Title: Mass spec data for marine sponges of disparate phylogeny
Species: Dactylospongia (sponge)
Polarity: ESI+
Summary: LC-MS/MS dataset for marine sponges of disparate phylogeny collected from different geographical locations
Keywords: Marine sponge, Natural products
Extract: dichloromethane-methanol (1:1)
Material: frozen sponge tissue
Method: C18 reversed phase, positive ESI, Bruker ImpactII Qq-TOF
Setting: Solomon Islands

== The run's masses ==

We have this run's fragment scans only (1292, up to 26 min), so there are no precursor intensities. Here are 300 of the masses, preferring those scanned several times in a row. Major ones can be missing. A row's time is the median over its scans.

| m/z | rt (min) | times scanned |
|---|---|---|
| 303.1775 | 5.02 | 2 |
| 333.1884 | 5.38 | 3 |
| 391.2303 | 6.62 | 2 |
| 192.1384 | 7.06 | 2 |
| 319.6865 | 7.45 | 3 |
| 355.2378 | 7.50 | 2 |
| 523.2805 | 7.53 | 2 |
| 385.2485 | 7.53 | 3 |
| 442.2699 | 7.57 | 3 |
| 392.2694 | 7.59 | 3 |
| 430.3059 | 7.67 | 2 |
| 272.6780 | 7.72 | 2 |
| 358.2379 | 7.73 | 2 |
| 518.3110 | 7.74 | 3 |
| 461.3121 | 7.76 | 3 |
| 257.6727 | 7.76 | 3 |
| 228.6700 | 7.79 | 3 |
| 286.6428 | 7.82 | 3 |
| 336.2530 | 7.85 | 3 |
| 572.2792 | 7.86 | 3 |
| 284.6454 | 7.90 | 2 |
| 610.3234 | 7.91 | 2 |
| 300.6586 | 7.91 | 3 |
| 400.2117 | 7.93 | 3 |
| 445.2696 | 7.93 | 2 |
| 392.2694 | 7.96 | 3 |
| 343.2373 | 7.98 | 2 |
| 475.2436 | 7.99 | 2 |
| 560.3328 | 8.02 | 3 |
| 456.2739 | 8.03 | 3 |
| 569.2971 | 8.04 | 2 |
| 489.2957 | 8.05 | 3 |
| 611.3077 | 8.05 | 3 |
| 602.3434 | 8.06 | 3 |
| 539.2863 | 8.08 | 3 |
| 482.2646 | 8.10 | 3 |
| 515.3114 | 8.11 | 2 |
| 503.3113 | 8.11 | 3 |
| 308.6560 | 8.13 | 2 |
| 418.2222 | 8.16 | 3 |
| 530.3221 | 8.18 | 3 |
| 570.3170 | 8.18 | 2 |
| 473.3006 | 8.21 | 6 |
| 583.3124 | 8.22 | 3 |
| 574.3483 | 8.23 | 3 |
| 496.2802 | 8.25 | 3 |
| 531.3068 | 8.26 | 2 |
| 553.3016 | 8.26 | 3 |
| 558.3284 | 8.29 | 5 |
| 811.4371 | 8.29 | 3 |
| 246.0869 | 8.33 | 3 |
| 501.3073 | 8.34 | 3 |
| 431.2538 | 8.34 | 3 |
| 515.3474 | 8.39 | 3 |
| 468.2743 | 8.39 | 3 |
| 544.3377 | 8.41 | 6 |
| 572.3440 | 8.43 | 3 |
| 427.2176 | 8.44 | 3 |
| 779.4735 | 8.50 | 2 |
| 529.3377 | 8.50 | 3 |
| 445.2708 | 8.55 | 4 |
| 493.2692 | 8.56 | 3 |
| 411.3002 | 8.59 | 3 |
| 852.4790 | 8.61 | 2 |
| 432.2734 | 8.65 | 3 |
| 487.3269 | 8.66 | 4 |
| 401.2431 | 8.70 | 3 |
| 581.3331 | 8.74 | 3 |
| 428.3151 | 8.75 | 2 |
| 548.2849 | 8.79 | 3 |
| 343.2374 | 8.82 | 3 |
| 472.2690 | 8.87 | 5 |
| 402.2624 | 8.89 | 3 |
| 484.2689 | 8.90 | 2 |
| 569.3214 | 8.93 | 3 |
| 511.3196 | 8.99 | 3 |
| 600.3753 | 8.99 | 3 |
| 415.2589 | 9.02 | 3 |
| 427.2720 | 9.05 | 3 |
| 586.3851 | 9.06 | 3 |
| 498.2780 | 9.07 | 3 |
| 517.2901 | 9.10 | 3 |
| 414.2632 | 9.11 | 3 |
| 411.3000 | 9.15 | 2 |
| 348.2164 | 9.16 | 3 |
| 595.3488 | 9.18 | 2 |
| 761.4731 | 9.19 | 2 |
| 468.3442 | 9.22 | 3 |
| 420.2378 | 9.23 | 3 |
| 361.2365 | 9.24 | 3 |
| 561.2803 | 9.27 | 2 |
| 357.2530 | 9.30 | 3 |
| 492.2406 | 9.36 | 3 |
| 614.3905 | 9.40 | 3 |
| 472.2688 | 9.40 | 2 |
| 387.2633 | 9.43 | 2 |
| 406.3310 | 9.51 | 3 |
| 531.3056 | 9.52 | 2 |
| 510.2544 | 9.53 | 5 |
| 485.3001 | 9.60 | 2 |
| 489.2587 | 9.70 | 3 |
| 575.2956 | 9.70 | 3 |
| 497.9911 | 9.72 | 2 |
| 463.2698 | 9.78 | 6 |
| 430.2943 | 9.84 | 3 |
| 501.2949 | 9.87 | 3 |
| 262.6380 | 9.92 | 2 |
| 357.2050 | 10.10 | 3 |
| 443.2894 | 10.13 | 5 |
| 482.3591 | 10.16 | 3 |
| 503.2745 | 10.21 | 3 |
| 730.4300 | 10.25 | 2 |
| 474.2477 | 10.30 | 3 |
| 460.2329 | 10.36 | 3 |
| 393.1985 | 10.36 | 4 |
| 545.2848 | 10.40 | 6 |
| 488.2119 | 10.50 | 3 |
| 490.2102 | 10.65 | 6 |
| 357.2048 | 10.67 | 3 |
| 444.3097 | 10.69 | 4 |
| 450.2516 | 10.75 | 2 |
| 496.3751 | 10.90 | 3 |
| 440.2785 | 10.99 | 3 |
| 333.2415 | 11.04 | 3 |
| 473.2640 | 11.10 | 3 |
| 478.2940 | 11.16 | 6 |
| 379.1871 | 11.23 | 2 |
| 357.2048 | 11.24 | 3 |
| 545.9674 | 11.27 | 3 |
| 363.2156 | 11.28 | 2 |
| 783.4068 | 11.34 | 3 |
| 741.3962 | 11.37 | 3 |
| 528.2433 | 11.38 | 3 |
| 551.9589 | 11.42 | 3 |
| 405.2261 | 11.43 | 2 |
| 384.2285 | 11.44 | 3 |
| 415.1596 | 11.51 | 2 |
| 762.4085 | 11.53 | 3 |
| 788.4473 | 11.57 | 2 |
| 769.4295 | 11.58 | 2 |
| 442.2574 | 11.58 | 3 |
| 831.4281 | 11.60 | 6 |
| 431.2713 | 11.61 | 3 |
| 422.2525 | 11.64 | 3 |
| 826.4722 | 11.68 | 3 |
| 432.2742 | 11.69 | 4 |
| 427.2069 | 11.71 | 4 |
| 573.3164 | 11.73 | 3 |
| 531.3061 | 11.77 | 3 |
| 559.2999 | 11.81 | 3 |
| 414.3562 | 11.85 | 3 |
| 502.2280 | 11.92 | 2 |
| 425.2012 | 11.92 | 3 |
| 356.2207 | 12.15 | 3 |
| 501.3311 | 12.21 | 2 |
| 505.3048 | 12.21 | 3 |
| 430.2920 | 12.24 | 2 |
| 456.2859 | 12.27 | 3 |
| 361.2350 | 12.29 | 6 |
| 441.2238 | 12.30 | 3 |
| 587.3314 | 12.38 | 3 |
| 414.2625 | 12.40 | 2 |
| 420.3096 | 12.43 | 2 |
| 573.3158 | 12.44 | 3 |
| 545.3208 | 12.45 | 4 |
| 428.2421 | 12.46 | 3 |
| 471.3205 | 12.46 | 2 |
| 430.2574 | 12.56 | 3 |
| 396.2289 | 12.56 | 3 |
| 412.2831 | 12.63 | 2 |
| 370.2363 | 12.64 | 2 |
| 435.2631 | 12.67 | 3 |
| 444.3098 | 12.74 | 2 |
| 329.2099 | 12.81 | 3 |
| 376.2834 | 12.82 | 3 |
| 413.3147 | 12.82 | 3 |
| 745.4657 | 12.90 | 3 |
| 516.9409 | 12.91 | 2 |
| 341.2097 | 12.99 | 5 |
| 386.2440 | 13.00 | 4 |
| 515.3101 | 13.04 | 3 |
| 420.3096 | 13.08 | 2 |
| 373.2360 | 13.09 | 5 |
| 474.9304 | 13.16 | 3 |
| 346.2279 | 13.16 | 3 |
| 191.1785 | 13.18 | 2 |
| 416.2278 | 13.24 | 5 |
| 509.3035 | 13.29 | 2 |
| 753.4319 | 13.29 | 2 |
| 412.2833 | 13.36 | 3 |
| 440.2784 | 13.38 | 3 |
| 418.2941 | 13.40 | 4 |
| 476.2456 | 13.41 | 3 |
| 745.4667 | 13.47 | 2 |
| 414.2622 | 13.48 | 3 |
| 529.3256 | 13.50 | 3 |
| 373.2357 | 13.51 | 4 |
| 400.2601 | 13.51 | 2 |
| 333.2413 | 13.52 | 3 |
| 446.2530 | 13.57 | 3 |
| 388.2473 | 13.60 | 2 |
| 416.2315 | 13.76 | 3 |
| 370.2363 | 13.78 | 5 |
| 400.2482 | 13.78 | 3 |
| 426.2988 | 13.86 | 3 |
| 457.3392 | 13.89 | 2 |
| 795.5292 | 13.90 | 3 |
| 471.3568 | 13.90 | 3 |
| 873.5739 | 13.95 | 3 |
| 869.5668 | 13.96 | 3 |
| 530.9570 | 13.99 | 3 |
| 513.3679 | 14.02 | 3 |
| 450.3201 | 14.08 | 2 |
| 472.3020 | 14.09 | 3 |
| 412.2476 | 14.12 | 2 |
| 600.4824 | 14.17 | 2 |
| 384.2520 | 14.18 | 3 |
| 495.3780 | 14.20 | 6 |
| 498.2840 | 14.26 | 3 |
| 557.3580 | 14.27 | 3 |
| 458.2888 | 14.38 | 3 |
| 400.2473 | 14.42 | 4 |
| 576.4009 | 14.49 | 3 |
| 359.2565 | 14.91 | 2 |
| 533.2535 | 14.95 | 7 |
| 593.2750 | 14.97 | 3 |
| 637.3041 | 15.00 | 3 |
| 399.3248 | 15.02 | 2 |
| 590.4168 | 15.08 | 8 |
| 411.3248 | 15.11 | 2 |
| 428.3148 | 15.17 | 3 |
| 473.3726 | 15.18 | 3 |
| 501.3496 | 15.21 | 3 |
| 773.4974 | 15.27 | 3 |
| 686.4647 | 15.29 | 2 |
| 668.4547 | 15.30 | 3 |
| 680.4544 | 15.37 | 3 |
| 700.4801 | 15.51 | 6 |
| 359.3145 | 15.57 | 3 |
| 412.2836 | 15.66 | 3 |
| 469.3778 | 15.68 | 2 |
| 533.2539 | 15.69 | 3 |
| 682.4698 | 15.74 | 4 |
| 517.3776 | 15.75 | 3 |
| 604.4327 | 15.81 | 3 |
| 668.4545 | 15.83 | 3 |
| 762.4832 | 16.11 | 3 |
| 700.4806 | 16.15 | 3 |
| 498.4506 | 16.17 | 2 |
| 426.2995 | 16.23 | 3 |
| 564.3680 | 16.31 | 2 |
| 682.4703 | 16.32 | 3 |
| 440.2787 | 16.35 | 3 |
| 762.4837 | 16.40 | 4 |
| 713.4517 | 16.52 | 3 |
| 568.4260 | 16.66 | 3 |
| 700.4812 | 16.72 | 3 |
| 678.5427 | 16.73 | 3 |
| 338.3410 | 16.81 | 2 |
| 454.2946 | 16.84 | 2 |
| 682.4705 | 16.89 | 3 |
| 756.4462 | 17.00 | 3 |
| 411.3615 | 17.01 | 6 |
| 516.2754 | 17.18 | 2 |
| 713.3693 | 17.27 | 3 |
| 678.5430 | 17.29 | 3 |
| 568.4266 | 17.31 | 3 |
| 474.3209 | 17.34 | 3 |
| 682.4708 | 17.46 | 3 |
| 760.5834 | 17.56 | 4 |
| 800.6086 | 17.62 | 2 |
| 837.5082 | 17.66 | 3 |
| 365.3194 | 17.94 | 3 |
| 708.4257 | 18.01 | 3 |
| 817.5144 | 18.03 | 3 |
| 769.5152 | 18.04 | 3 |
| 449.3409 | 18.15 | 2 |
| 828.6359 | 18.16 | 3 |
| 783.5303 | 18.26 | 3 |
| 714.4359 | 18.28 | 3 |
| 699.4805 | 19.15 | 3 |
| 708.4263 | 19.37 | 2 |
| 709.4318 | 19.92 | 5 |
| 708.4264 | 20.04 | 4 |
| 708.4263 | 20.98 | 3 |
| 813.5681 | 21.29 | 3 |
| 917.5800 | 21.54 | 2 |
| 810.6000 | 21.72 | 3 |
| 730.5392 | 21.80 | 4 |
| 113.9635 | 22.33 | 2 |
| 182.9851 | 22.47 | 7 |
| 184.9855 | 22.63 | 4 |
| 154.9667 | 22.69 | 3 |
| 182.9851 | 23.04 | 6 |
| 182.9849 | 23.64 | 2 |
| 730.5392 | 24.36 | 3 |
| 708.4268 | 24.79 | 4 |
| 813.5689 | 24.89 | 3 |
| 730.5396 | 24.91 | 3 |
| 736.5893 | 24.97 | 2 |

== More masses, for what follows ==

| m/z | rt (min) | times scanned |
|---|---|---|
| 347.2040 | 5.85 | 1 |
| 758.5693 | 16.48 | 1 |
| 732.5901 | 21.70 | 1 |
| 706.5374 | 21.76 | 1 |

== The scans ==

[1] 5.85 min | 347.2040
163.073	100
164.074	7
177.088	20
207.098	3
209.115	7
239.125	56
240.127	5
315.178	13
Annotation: Precursor loses CH4O to 315.178. [M+H]+ of C13H26N6O5; best candidate, uncertain: COCNc1nc(N(COC)COC)nc(N(COC)COC)n1. Class: Triazines.
Ranked candidates for C13H26N6O5 [M+H]+:
COCNc1nc(N(COC)COC)nc(N(COC)COC)n1, p=0.69
other, p=0.31

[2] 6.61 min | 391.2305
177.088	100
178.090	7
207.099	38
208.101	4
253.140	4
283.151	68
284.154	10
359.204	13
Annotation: Neutral formula C15H30N6O6 ([M+H]+); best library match Hexa(methoxymethyl)melamine, SMILES C(OC)N(COC)c1nc(N(COC)COC)nc(N(COC)COC)n1.

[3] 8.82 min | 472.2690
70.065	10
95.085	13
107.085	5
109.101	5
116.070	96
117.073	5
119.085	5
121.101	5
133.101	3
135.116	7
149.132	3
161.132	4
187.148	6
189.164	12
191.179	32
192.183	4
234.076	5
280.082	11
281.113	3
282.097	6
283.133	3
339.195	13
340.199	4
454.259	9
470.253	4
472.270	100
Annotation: Ion C27H38NO6+, likely [M+H]+ of C27H37NO6; structure open.

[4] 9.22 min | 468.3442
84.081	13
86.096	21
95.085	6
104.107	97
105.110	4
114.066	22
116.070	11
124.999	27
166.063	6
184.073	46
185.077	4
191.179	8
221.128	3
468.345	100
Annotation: Likely the lipid LPC O-15:0 (C23H50NO6P, [M+H]+).

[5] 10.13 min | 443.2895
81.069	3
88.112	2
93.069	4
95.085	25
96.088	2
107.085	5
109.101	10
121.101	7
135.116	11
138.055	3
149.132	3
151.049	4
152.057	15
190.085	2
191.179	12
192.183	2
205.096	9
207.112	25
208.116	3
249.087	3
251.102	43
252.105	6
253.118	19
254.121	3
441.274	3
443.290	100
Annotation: Ion C26H39N2O4+, likely [M+H]+ of C26H38N2O4; structure open.

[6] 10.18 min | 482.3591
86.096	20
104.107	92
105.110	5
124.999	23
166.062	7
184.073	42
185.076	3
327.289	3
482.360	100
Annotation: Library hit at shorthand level: LPC O-16:0 | C24H52NO6P | [M+H]+.

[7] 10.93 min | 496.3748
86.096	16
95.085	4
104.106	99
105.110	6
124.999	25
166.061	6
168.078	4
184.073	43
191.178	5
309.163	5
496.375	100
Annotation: Likely the lipid LPC O-17:0 (C25H54NO6P, [M+H]+).

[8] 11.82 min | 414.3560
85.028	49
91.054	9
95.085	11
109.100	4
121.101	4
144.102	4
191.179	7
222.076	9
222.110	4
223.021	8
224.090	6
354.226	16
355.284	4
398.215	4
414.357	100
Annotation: Level 3: CAR 17:0 | C24H47NO4 | [M+H]+.

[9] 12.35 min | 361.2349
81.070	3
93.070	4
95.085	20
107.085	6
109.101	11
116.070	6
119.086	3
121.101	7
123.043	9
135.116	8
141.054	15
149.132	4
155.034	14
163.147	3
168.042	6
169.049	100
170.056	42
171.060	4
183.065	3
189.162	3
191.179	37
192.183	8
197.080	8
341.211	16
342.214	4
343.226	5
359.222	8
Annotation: Ion C22H33O4+, likely [M+H]+ of C22H32O4; structure open.

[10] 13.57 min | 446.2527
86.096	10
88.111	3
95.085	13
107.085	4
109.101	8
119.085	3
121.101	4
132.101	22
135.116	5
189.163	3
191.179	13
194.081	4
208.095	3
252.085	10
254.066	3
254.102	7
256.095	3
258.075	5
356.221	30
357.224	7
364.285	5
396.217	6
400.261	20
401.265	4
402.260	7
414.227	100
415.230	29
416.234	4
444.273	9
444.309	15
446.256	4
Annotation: Precursor loses CH4O to 414.227. [M+H]+ of C25H35NO6; a weak lead is C=C1CCCC2C1(C)CCC(C)C2(C)Cc1cc(C(=O)OC)c(O)c(NC(=O)CO)c1O or something close to it.
Ranked candidates for C25H35NO6 [M+H]+:
C=C1CCCC2C1(C)CCC(C)C2(C)Cc1cc(C(=O)OC)c(O)c(NC(=O)CO)c1O, p=0.24
C=C1C(C)CCCC1(C)CCC(C)=CCC1=C(O)C(NC(C(=O)O)C(C)O)=CC(=O)C1=O, p=0.03
other, p=0.73

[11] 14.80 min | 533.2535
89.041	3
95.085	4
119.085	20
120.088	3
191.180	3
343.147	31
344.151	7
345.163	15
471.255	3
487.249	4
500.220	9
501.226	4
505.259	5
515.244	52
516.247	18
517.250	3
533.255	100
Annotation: Precursor loses H2O to 515.244. Ion C33H33N4O3+, likely [M+H]+ of C33H32N4O3; structure open. Class: Tetrapyrroles and derivatives.

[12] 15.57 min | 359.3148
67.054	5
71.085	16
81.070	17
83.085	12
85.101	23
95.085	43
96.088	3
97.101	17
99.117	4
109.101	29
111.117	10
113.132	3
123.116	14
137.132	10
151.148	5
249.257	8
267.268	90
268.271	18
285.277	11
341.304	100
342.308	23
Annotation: C21H42O4, [M+H]+: MG 18:0 or an isomer (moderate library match).

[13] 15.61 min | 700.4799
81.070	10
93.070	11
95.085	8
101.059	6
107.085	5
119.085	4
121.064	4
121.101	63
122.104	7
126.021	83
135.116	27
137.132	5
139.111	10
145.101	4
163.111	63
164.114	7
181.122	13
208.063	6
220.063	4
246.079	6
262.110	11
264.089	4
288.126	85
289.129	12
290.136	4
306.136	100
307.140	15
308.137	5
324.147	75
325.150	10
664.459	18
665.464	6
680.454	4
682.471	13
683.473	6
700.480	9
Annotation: Precursor loses H2O to 682.471, 2 H2O to 664.459. [M+H]+ of C38H69NO8S; a weak lead is CCCCCCCCCCCCCCCCC=CCCC#CCCC(=O)OC(C)CC(O)CCCC(C)(O)CC(=O)NCCS(=O)(=O)O or something close to it. Class: Fatty Acyls.
Ranked candidates for C38H69NO8S [M+H]+:
CCCCCCCCCCCCCCCCC=CCCC#CCCC(=O)OC(C)CC(O)CCCC(C)(O)CC(=O)NCCS(=O)(=O)O, p=0.35
other, p=0.65

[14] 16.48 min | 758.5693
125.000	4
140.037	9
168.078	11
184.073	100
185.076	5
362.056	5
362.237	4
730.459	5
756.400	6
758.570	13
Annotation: Lipid: PC 34:2 (C42H80NO8P, [M+H]+).

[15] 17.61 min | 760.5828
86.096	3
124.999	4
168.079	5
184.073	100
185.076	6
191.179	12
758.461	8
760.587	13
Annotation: Fragments are those of a phosphatidylcholine. Mass fits PC 34:1, C42H82NO8P, as [M+H]+.

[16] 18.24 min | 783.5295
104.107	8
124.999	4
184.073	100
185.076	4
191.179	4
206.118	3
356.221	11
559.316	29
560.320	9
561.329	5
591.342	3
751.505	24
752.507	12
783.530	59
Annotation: Precursor loses CH4O to 751.505. A weak lead: PC 34:6;O, C42H72NO9P, [M+NH4]+. A better scan would help confirm this.

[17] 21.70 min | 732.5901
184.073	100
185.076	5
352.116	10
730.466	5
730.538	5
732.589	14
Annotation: ether phosphatidylcholine; PC O-33:1; C41H82NO7P; [M+H]+.

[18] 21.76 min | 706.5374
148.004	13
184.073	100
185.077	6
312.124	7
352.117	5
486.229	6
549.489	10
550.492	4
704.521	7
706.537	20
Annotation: PC 30:0, C38H76NO8P, [M+H]+; phosphatidylcholine by its class-specific fragments.

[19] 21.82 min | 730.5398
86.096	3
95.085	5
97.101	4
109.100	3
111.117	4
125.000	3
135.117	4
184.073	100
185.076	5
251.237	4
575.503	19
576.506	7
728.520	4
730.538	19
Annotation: Lipid: PC 32:2 (C40H76NO8P, [M+H]+).

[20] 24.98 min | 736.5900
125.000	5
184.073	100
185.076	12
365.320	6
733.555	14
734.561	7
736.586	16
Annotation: A weak lead: PC O-32:0;O, C40H82NO8P, [M+H]+.

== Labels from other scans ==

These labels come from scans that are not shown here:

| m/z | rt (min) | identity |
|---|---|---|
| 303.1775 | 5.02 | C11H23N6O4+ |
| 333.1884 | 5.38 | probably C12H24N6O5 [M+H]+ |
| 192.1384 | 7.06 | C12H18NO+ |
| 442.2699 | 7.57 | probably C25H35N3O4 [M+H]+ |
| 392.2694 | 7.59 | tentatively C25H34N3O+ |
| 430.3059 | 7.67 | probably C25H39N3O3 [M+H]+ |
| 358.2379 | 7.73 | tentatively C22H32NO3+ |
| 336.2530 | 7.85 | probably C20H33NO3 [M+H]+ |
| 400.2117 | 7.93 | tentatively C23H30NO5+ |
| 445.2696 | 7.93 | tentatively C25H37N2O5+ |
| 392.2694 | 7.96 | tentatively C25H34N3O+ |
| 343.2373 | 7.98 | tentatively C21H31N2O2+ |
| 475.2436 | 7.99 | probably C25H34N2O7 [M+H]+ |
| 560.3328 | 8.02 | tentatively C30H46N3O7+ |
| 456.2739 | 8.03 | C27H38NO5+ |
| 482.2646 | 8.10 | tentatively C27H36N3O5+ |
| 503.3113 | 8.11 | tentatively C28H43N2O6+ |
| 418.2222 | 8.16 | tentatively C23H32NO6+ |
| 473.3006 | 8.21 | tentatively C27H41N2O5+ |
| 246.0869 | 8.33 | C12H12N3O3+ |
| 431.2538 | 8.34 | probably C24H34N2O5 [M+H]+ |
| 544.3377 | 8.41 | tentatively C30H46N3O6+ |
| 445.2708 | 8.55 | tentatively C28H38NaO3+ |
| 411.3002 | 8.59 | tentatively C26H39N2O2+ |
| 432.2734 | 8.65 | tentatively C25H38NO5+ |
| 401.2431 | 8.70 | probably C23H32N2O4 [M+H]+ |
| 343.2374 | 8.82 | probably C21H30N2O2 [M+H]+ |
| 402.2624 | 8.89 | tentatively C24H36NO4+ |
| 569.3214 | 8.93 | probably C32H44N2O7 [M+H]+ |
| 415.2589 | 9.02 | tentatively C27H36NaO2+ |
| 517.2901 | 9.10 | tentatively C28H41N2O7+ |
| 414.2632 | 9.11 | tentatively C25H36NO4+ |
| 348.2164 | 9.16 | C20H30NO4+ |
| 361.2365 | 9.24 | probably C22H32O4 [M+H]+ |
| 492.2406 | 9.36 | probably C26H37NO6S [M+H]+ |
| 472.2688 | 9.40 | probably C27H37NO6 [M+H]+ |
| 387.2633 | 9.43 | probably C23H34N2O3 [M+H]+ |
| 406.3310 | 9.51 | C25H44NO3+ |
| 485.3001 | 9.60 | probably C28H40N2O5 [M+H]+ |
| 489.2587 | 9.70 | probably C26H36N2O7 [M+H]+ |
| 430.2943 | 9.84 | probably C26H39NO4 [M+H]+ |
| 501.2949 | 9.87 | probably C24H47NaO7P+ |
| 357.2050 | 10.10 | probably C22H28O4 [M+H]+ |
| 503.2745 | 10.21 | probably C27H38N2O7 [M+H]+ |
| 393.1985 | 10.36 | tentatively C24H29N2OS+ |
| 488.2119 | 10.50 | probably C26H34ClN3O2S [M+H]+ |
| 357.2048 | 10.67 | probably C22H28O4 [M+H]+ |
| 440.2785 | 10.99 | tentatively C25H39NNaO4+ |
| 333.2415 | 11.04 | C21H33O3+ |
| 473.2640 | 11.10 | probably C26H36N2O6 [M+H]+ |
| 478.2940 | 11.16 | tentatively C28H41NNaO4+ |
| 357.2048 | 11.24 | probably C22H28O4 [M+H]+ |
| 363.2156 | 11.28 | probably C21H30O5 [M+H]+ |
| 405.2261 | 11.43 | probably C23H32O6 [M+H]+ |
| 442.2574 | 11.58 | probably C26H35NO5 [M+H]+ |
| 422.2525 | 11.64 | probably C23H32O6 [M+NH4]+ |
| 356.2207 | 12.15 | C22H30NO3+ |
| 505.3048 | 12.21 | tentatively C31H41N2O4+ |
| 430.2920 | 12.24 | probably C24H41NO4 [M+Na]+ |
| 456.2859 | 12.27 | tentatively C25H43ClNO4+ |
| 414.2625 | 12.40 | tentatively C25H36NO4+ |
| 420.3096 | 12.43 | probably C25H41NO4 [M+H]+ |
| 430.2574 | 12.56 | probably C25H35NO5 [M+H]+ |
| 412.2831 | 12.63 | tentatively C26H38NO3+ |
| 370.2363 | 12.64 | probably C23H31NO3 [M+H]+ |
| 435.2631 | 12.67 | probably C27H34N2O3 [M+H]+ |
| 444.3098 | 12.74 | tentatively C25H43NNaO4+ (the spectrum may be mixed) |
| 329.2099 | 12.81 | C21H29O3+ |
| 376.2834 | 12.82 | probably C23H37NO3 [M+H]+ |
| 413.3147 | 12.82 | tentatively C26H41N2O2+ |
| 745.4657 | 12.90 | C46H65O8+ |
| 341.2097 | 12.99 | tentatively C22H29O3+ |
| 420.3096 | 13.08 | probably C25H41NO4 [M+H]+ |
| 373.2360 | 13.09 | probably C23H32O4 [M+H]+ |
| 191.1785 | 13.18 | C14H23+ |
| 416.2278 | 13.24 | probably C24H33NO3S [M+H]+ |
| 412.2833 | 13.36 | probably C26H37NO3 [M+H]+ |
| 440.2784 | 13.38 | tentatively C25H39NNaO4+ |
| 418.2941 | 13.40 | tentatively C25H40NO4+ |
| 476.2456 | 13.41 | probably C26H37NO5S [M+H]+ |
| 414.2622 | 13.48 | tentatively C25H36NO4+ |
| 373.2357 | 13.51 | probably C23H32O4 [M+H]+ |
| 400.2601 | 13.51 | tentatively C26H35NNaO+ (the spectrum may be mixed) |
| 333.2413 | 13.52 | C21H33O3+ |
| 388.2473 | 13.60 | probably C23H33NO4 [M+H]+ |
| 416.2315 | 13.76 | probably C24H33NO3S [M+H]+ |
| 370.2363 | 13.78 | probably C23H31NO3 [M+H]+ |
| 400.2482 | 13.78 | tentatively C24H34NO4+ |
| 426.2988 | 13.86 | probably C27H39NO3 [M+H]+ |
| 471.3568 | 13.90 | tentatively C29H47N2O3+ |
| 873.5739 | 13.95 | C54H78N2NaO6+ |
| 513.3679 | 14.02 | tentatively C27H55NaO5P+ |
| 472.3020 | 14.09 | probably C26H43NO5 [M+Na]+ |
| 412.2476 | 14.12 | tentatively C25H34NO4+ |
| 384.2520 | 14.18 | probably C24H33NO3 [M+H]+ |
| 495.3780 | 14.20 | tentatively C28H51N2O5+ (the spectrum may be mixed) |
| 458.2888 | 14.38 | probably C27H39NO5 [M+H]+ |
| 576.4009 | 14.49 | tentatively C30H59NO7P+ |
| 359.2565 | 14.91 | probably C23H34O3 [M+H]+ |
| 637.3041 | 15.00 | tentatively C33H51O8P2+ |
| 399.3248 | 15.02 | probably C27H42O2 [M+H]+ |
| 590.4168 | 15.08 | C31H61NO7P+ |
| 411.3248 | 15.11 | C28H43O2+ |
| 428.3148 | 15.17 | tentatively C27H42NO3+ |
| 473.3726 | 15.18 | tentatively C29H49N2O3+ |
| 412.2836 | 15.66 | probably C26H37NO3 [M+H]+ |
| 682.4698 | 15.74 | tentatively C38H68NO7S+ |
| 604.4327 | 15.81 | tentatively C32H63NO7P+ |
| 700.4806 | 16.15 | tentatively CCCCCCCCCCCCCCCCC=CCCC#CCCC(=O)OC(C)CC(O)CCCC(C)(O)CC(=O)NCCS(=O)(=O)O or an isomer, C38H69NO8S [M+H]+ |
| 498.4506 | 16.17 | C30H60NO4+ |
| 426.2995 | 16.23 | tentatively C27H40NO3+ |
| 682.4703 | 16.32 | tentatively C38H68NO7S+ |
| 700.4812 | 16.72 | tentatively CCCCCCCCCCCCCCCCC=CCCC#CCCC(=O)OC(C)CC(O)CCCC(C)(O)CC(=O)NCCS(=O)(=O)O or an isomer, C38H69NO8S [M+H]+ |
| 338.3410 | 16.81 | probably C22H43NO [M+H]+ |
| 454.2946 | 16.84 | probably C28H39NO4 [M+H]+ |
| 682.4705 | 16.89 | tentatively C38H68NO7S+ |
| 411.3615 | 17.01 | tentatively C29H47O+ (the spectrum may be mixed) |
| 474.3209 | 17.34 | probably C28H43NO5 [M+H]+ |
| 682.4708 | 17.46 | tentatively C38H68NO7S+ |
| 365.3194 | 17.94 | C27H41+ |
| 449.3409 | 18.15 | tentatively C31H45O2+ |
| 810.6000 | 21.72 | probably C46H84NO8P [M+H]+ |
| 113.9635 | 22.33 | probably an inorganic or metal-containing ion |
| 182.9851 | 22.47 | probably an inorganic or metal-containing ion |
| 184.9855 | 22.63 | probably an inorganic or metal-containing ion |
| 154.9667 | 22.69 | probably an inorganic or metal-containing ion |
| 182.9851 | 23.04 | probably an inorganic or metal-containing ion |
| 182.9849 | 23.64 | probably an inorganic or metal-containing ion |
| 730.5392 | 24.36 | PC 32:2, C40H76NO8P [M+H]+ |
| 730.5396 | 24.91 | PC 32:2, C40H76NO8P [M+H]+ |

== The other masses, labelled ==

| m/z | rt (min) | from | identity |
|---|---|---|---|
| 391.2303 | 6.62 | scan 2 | putatively Hexa(methoxymethyl)melamine, C15H30N6O6 [M+H]+, usually a lab contaminant |
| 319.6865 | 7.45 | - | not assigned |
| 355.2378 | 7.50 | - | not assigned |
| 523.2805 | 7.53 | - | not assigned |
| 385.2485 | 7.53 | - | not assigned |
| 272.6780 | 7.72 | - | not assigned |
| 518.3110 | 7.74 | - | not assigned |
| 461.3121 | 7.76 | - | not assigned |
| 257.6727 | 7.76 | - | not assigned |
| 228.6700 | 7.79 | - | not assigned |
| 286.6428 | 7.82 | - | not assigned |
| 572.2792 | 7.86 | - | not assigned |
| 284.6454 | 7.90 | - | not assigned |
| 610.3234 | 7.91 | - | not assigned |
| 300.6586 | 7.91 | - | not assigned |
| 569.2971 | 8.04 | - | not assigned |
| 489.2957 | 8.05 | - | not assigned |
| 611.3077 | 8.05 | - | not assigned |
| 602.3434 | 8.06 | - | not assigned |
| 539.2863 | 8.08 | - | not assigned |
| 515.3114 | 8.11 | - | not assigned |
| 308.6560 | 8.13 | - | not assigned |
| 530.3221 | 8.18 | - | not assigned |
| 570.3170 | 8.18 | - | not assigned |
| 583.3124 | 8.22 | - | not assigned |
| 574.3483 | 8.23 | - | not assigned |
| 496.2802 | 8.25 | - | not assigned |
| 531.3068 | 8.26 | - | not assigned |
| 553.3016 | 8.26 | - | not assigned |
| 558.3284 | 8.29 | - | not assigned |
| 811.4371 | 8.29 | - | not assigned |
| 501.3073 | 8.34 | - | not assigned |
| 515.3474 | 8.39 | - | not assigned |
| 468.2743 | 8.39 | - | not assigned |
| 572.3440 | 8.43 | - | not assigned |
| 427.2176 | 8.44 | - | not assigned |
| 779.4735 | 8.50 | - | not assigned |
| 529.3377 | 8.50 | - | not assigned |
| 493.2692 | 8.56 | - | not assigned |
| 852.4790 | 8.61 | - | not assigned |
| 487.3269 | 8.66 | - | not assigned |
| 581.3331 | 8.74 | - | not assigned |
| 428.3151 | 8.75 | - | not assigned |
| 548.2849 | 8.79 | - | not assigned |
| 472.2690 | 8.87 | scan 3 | probably C27H37NO6 [M+H]+ |
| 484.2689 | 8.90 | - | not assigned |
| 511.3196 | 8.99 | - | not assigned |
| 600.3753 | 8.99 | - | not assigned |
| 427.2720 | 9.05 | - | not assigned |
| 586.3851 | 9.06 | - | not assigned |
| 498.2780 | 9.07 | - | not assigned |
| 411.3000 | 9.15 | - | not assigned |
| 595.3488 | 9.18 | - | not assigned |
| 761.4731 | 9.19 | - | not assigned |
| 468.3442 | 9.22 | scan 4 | likely LPC O-15:0, C23H50NO6P [M+H]+ |
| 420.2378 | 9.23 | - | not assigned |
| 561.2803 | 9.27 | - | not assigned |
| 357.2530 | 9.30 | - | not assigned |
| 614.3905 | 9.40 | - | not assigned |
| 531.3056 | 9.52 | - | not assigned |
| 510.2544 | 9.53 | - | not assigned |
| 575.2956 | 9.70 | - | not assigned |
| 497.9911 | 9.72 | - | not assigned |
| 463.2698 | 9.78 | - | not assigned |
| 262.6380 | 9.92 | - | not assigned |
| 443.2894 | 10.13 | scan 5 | probably C26H38N2O4 [M+H]+ |
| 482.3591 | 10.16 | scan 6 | putatively LPC O-16:0, C24H52NO6P [M+H]+ |
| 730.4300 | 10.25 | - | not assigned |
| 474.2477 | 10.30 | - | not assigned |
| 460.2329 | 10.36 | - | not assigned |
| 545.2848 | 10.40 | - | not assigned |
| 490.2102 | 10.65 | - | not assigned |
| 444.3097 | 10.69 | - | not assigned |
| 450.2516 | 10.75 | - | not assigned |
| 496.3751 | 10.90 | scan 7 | likely LPC O-17:0, C25H54NO6P [M+H]+ |
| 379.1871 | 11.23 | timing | probably [M+Na]+ of the molecule that gives 357.2048 (C22H28O4) |
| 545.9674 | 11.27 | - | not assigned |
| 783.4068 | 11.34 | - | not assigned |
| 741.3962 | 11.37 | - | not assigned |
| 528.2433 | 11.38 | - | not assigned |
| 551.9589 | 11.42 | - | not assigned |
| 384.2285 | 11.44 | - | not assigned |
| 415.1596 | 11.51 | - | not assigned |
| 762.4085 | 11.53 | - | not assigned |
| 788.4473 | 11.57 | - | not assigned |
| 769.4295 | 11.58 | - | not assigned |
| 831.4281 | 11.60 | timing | probably [2M+Na]+ of the molecule that gives 422.2525 (C23H32O6) |
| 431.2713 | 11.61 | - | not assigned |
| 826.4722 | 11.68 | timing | probably [2M+NH4]+ of the molecule that gives 422.2525 (C23H32O6) |
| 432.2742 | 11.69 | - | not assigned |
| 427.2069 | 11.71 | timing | probably [M+Na]+ of the molecule that gives 422.2525 (C23H32O6) |
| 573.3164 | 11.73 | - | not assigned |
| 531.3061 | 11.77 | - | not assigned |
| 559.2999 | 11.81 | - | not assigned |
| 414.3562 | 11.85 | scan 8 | CAR 17:0, C24H47NO4 [M+H]+ |
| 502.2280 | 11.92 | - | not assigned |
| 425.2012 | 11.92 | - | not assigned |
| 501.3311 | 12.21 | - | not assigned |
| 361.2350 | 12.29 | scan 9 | probably C22H32O4 [M+H]+ |
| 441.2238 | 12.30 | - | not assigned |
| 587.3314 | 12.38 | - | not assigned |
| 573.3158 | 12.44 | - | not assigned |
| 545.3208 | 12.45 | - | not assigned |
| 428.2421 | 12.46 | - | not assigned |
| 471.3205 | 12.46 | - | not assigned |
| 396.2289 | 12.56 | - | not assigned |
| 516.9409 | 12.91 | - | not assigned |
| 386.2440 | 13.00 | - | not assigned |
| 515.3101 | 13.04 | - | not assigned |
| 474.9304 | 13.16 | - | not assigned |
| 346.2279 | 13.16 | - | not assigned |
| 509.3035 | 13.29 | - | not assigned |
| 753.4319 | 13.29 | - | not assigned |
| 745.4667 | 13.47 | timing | probably [2M+H]+ of the molecule that gives 373.2357 (C23H32O4) |
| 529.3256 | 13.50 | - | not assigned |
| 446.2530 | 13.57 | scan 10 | tentatively C=C1CCCC2C1(C)CCC(C)C2(C)Cc1cc(C(=O)OC)c(O)c(NC(=O)CO)c1O or an isomer, C25H35NO6 [M+H]+ |
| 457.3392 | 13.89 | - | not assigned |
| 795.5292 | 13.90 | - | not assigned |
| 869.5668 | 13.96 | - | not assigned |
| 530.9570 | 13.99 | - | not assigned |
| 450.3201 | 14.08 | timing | probably [M+H]+ of the molecule that gives 472.3020 (C26H43NO5) |
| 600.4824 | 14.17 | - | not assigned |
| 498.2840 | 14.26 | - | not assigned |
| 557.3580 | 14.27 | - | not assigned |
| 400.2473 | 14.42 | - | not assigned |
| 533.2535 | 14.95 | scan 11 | probably C33H32N4O3 [M+H]+ |
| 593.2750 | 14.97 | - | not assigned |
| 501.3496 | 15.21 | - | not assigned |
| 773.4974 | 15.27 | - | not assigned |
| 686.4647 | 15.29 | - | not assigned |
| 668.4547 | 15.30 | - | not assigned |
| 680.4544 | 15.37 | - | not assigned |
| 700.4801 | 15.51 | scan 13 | tentatively CCCCCCCCCCCCCCCCC=CCCC#CCCC(=O)OC(C)CC(O)CCCC(C)(O)CC(=O)NCCS(=O)(=O)O or an isomer, C38H69NO8S [M+H]+ |
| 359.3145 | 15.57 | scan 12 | tentatively MG 18:0 or an isomer, C21H42O4 [M+H]+ |
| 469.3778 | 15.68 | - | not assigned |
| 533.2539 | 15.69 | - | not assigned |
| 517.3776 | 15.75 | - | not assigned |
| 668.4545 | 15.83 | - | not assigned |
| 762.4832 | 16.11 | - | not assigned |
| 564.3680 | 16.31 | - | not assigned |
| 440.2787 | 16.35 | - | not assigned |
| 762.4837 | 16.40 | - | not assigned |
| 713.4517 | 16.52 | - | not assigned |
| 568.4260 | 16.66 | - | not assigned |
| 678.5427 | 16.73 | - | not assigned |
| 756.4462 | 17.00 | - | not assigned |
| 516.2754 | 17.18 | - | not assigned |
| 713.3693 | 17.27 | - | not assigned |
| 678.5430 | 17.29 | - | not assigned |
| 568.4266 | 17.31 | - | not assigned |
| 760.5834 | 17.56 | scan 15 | PC 34:1, C42H82NO8P [M+H]+ |
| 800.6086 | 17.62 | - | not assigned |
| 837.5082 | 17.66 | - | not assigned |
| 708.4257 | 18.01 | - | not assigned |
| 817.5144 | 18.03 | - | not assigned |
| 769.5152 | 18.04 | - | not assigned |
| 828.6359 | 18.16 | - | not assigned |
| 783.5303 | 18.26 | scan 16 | tentatively PC 34:6;O, C42H72NO9P [M+NH4]+ |
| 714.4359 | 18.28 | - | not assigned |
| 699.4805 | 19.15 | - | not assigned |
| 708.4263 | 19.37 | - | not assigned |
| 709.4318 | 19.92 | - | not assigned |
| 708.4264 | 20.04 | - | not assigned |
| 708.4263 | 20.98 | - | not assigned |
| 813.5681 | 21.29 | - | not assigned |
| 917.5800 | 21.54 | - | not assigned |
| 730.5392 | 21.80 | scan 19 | PC 32:2, C40H76NO8P [M+H]+ |
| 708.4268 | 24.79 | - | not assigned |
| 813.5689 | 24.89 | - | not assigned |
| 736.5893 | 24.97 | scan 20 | tentatively PC O-32:0;O, C40H82NO8P [M+H]+ |
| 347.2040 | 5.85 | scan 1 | tentatively COCNc1nc(N(COC)COC)nc(N(COC)COC)n1, C13H26N6O5 [M+H]+, usually a lab contaminant |
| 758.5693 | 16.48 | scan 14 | PC 34:2, C42H80NO8P [M+H]+ |
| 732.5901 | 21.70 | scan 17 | PC O-33:1, C41H82NO7P [M+H]+ |
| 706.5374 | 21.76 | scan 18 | PC 30:0, C38H76NO8P [M+H]+ |

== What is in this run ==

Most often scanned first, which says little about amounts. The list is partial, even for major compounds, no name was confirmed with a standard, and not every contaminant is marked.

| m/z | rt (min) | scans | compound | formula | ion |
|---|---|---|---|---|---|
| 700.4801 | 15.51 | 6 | tentatively CCCCCCCCCCCCCCCCC=CCCC#CCCC(=O)OC(C)CC(O)CCCC(C)(O)CC(=O)NCCS(=O)(=O)O or an isomer | C38H69NO8S | [M+H]+ |
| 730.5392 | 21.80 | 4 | PC 32:2 | C40H76NO8P | [M+H]+ |
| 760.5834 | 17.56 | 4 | PC 34:1 | C42H82NO8P | [M+H]+ |
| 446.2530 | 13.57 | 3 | tentatively C=C1CCCC2C1(C)CCC(C)C2(C)Cc1cc(C(=O)OC)c(O)c(NC(=O)CO)c1O or an isomer | C25H35NO6 | [M+H]+ |
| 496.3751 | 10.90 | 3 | likely LPC O-17:0 | C25H54NO6P | [M+H]+ |
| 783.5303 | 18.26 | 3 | tentatively PC 34:6;O | C42H72NO9P | [M+NH4]+ |
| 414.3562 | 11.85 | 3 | CAR 17:0 | C24H47NO4 | [M+H]+ |
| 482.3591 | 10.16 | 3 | putatively LPC O-16:0 | C24H52NO6P | [M+H]+ |
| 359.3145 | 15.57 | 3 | tentatively MG 18:0 or an isomer | C21H42O4 | [M+H]+ |
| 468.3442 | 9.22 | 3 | likely LPC O-15:0 | C23H50NO6P | [M+H]+ |
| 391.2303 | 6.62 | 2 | putatively Hexa(methoxymethyl)melamine, usually a lab contaminant | C15H30N6O6 | [M+H]+ |
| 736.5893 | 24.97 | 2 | tentatively PC O-32:0;O | C40H82NO8P | [M+H]+ |
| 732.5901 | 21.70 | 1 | PC O-33:1 | C41H82NO7P | [M+H]+ |
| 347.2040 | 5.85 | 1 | tentatively COCNc1nc(N(COC)COC)nc(N(COC)COC)n1, usually a lab contaminant | C13H26N6O5 | [M+H]+ |
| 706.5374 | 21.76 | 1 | PC 30:0 | C38H76NO8P | [M+H]+ |
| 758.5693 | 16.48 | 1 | PC 34:2 | C42H80NO8P | [M+H]+ |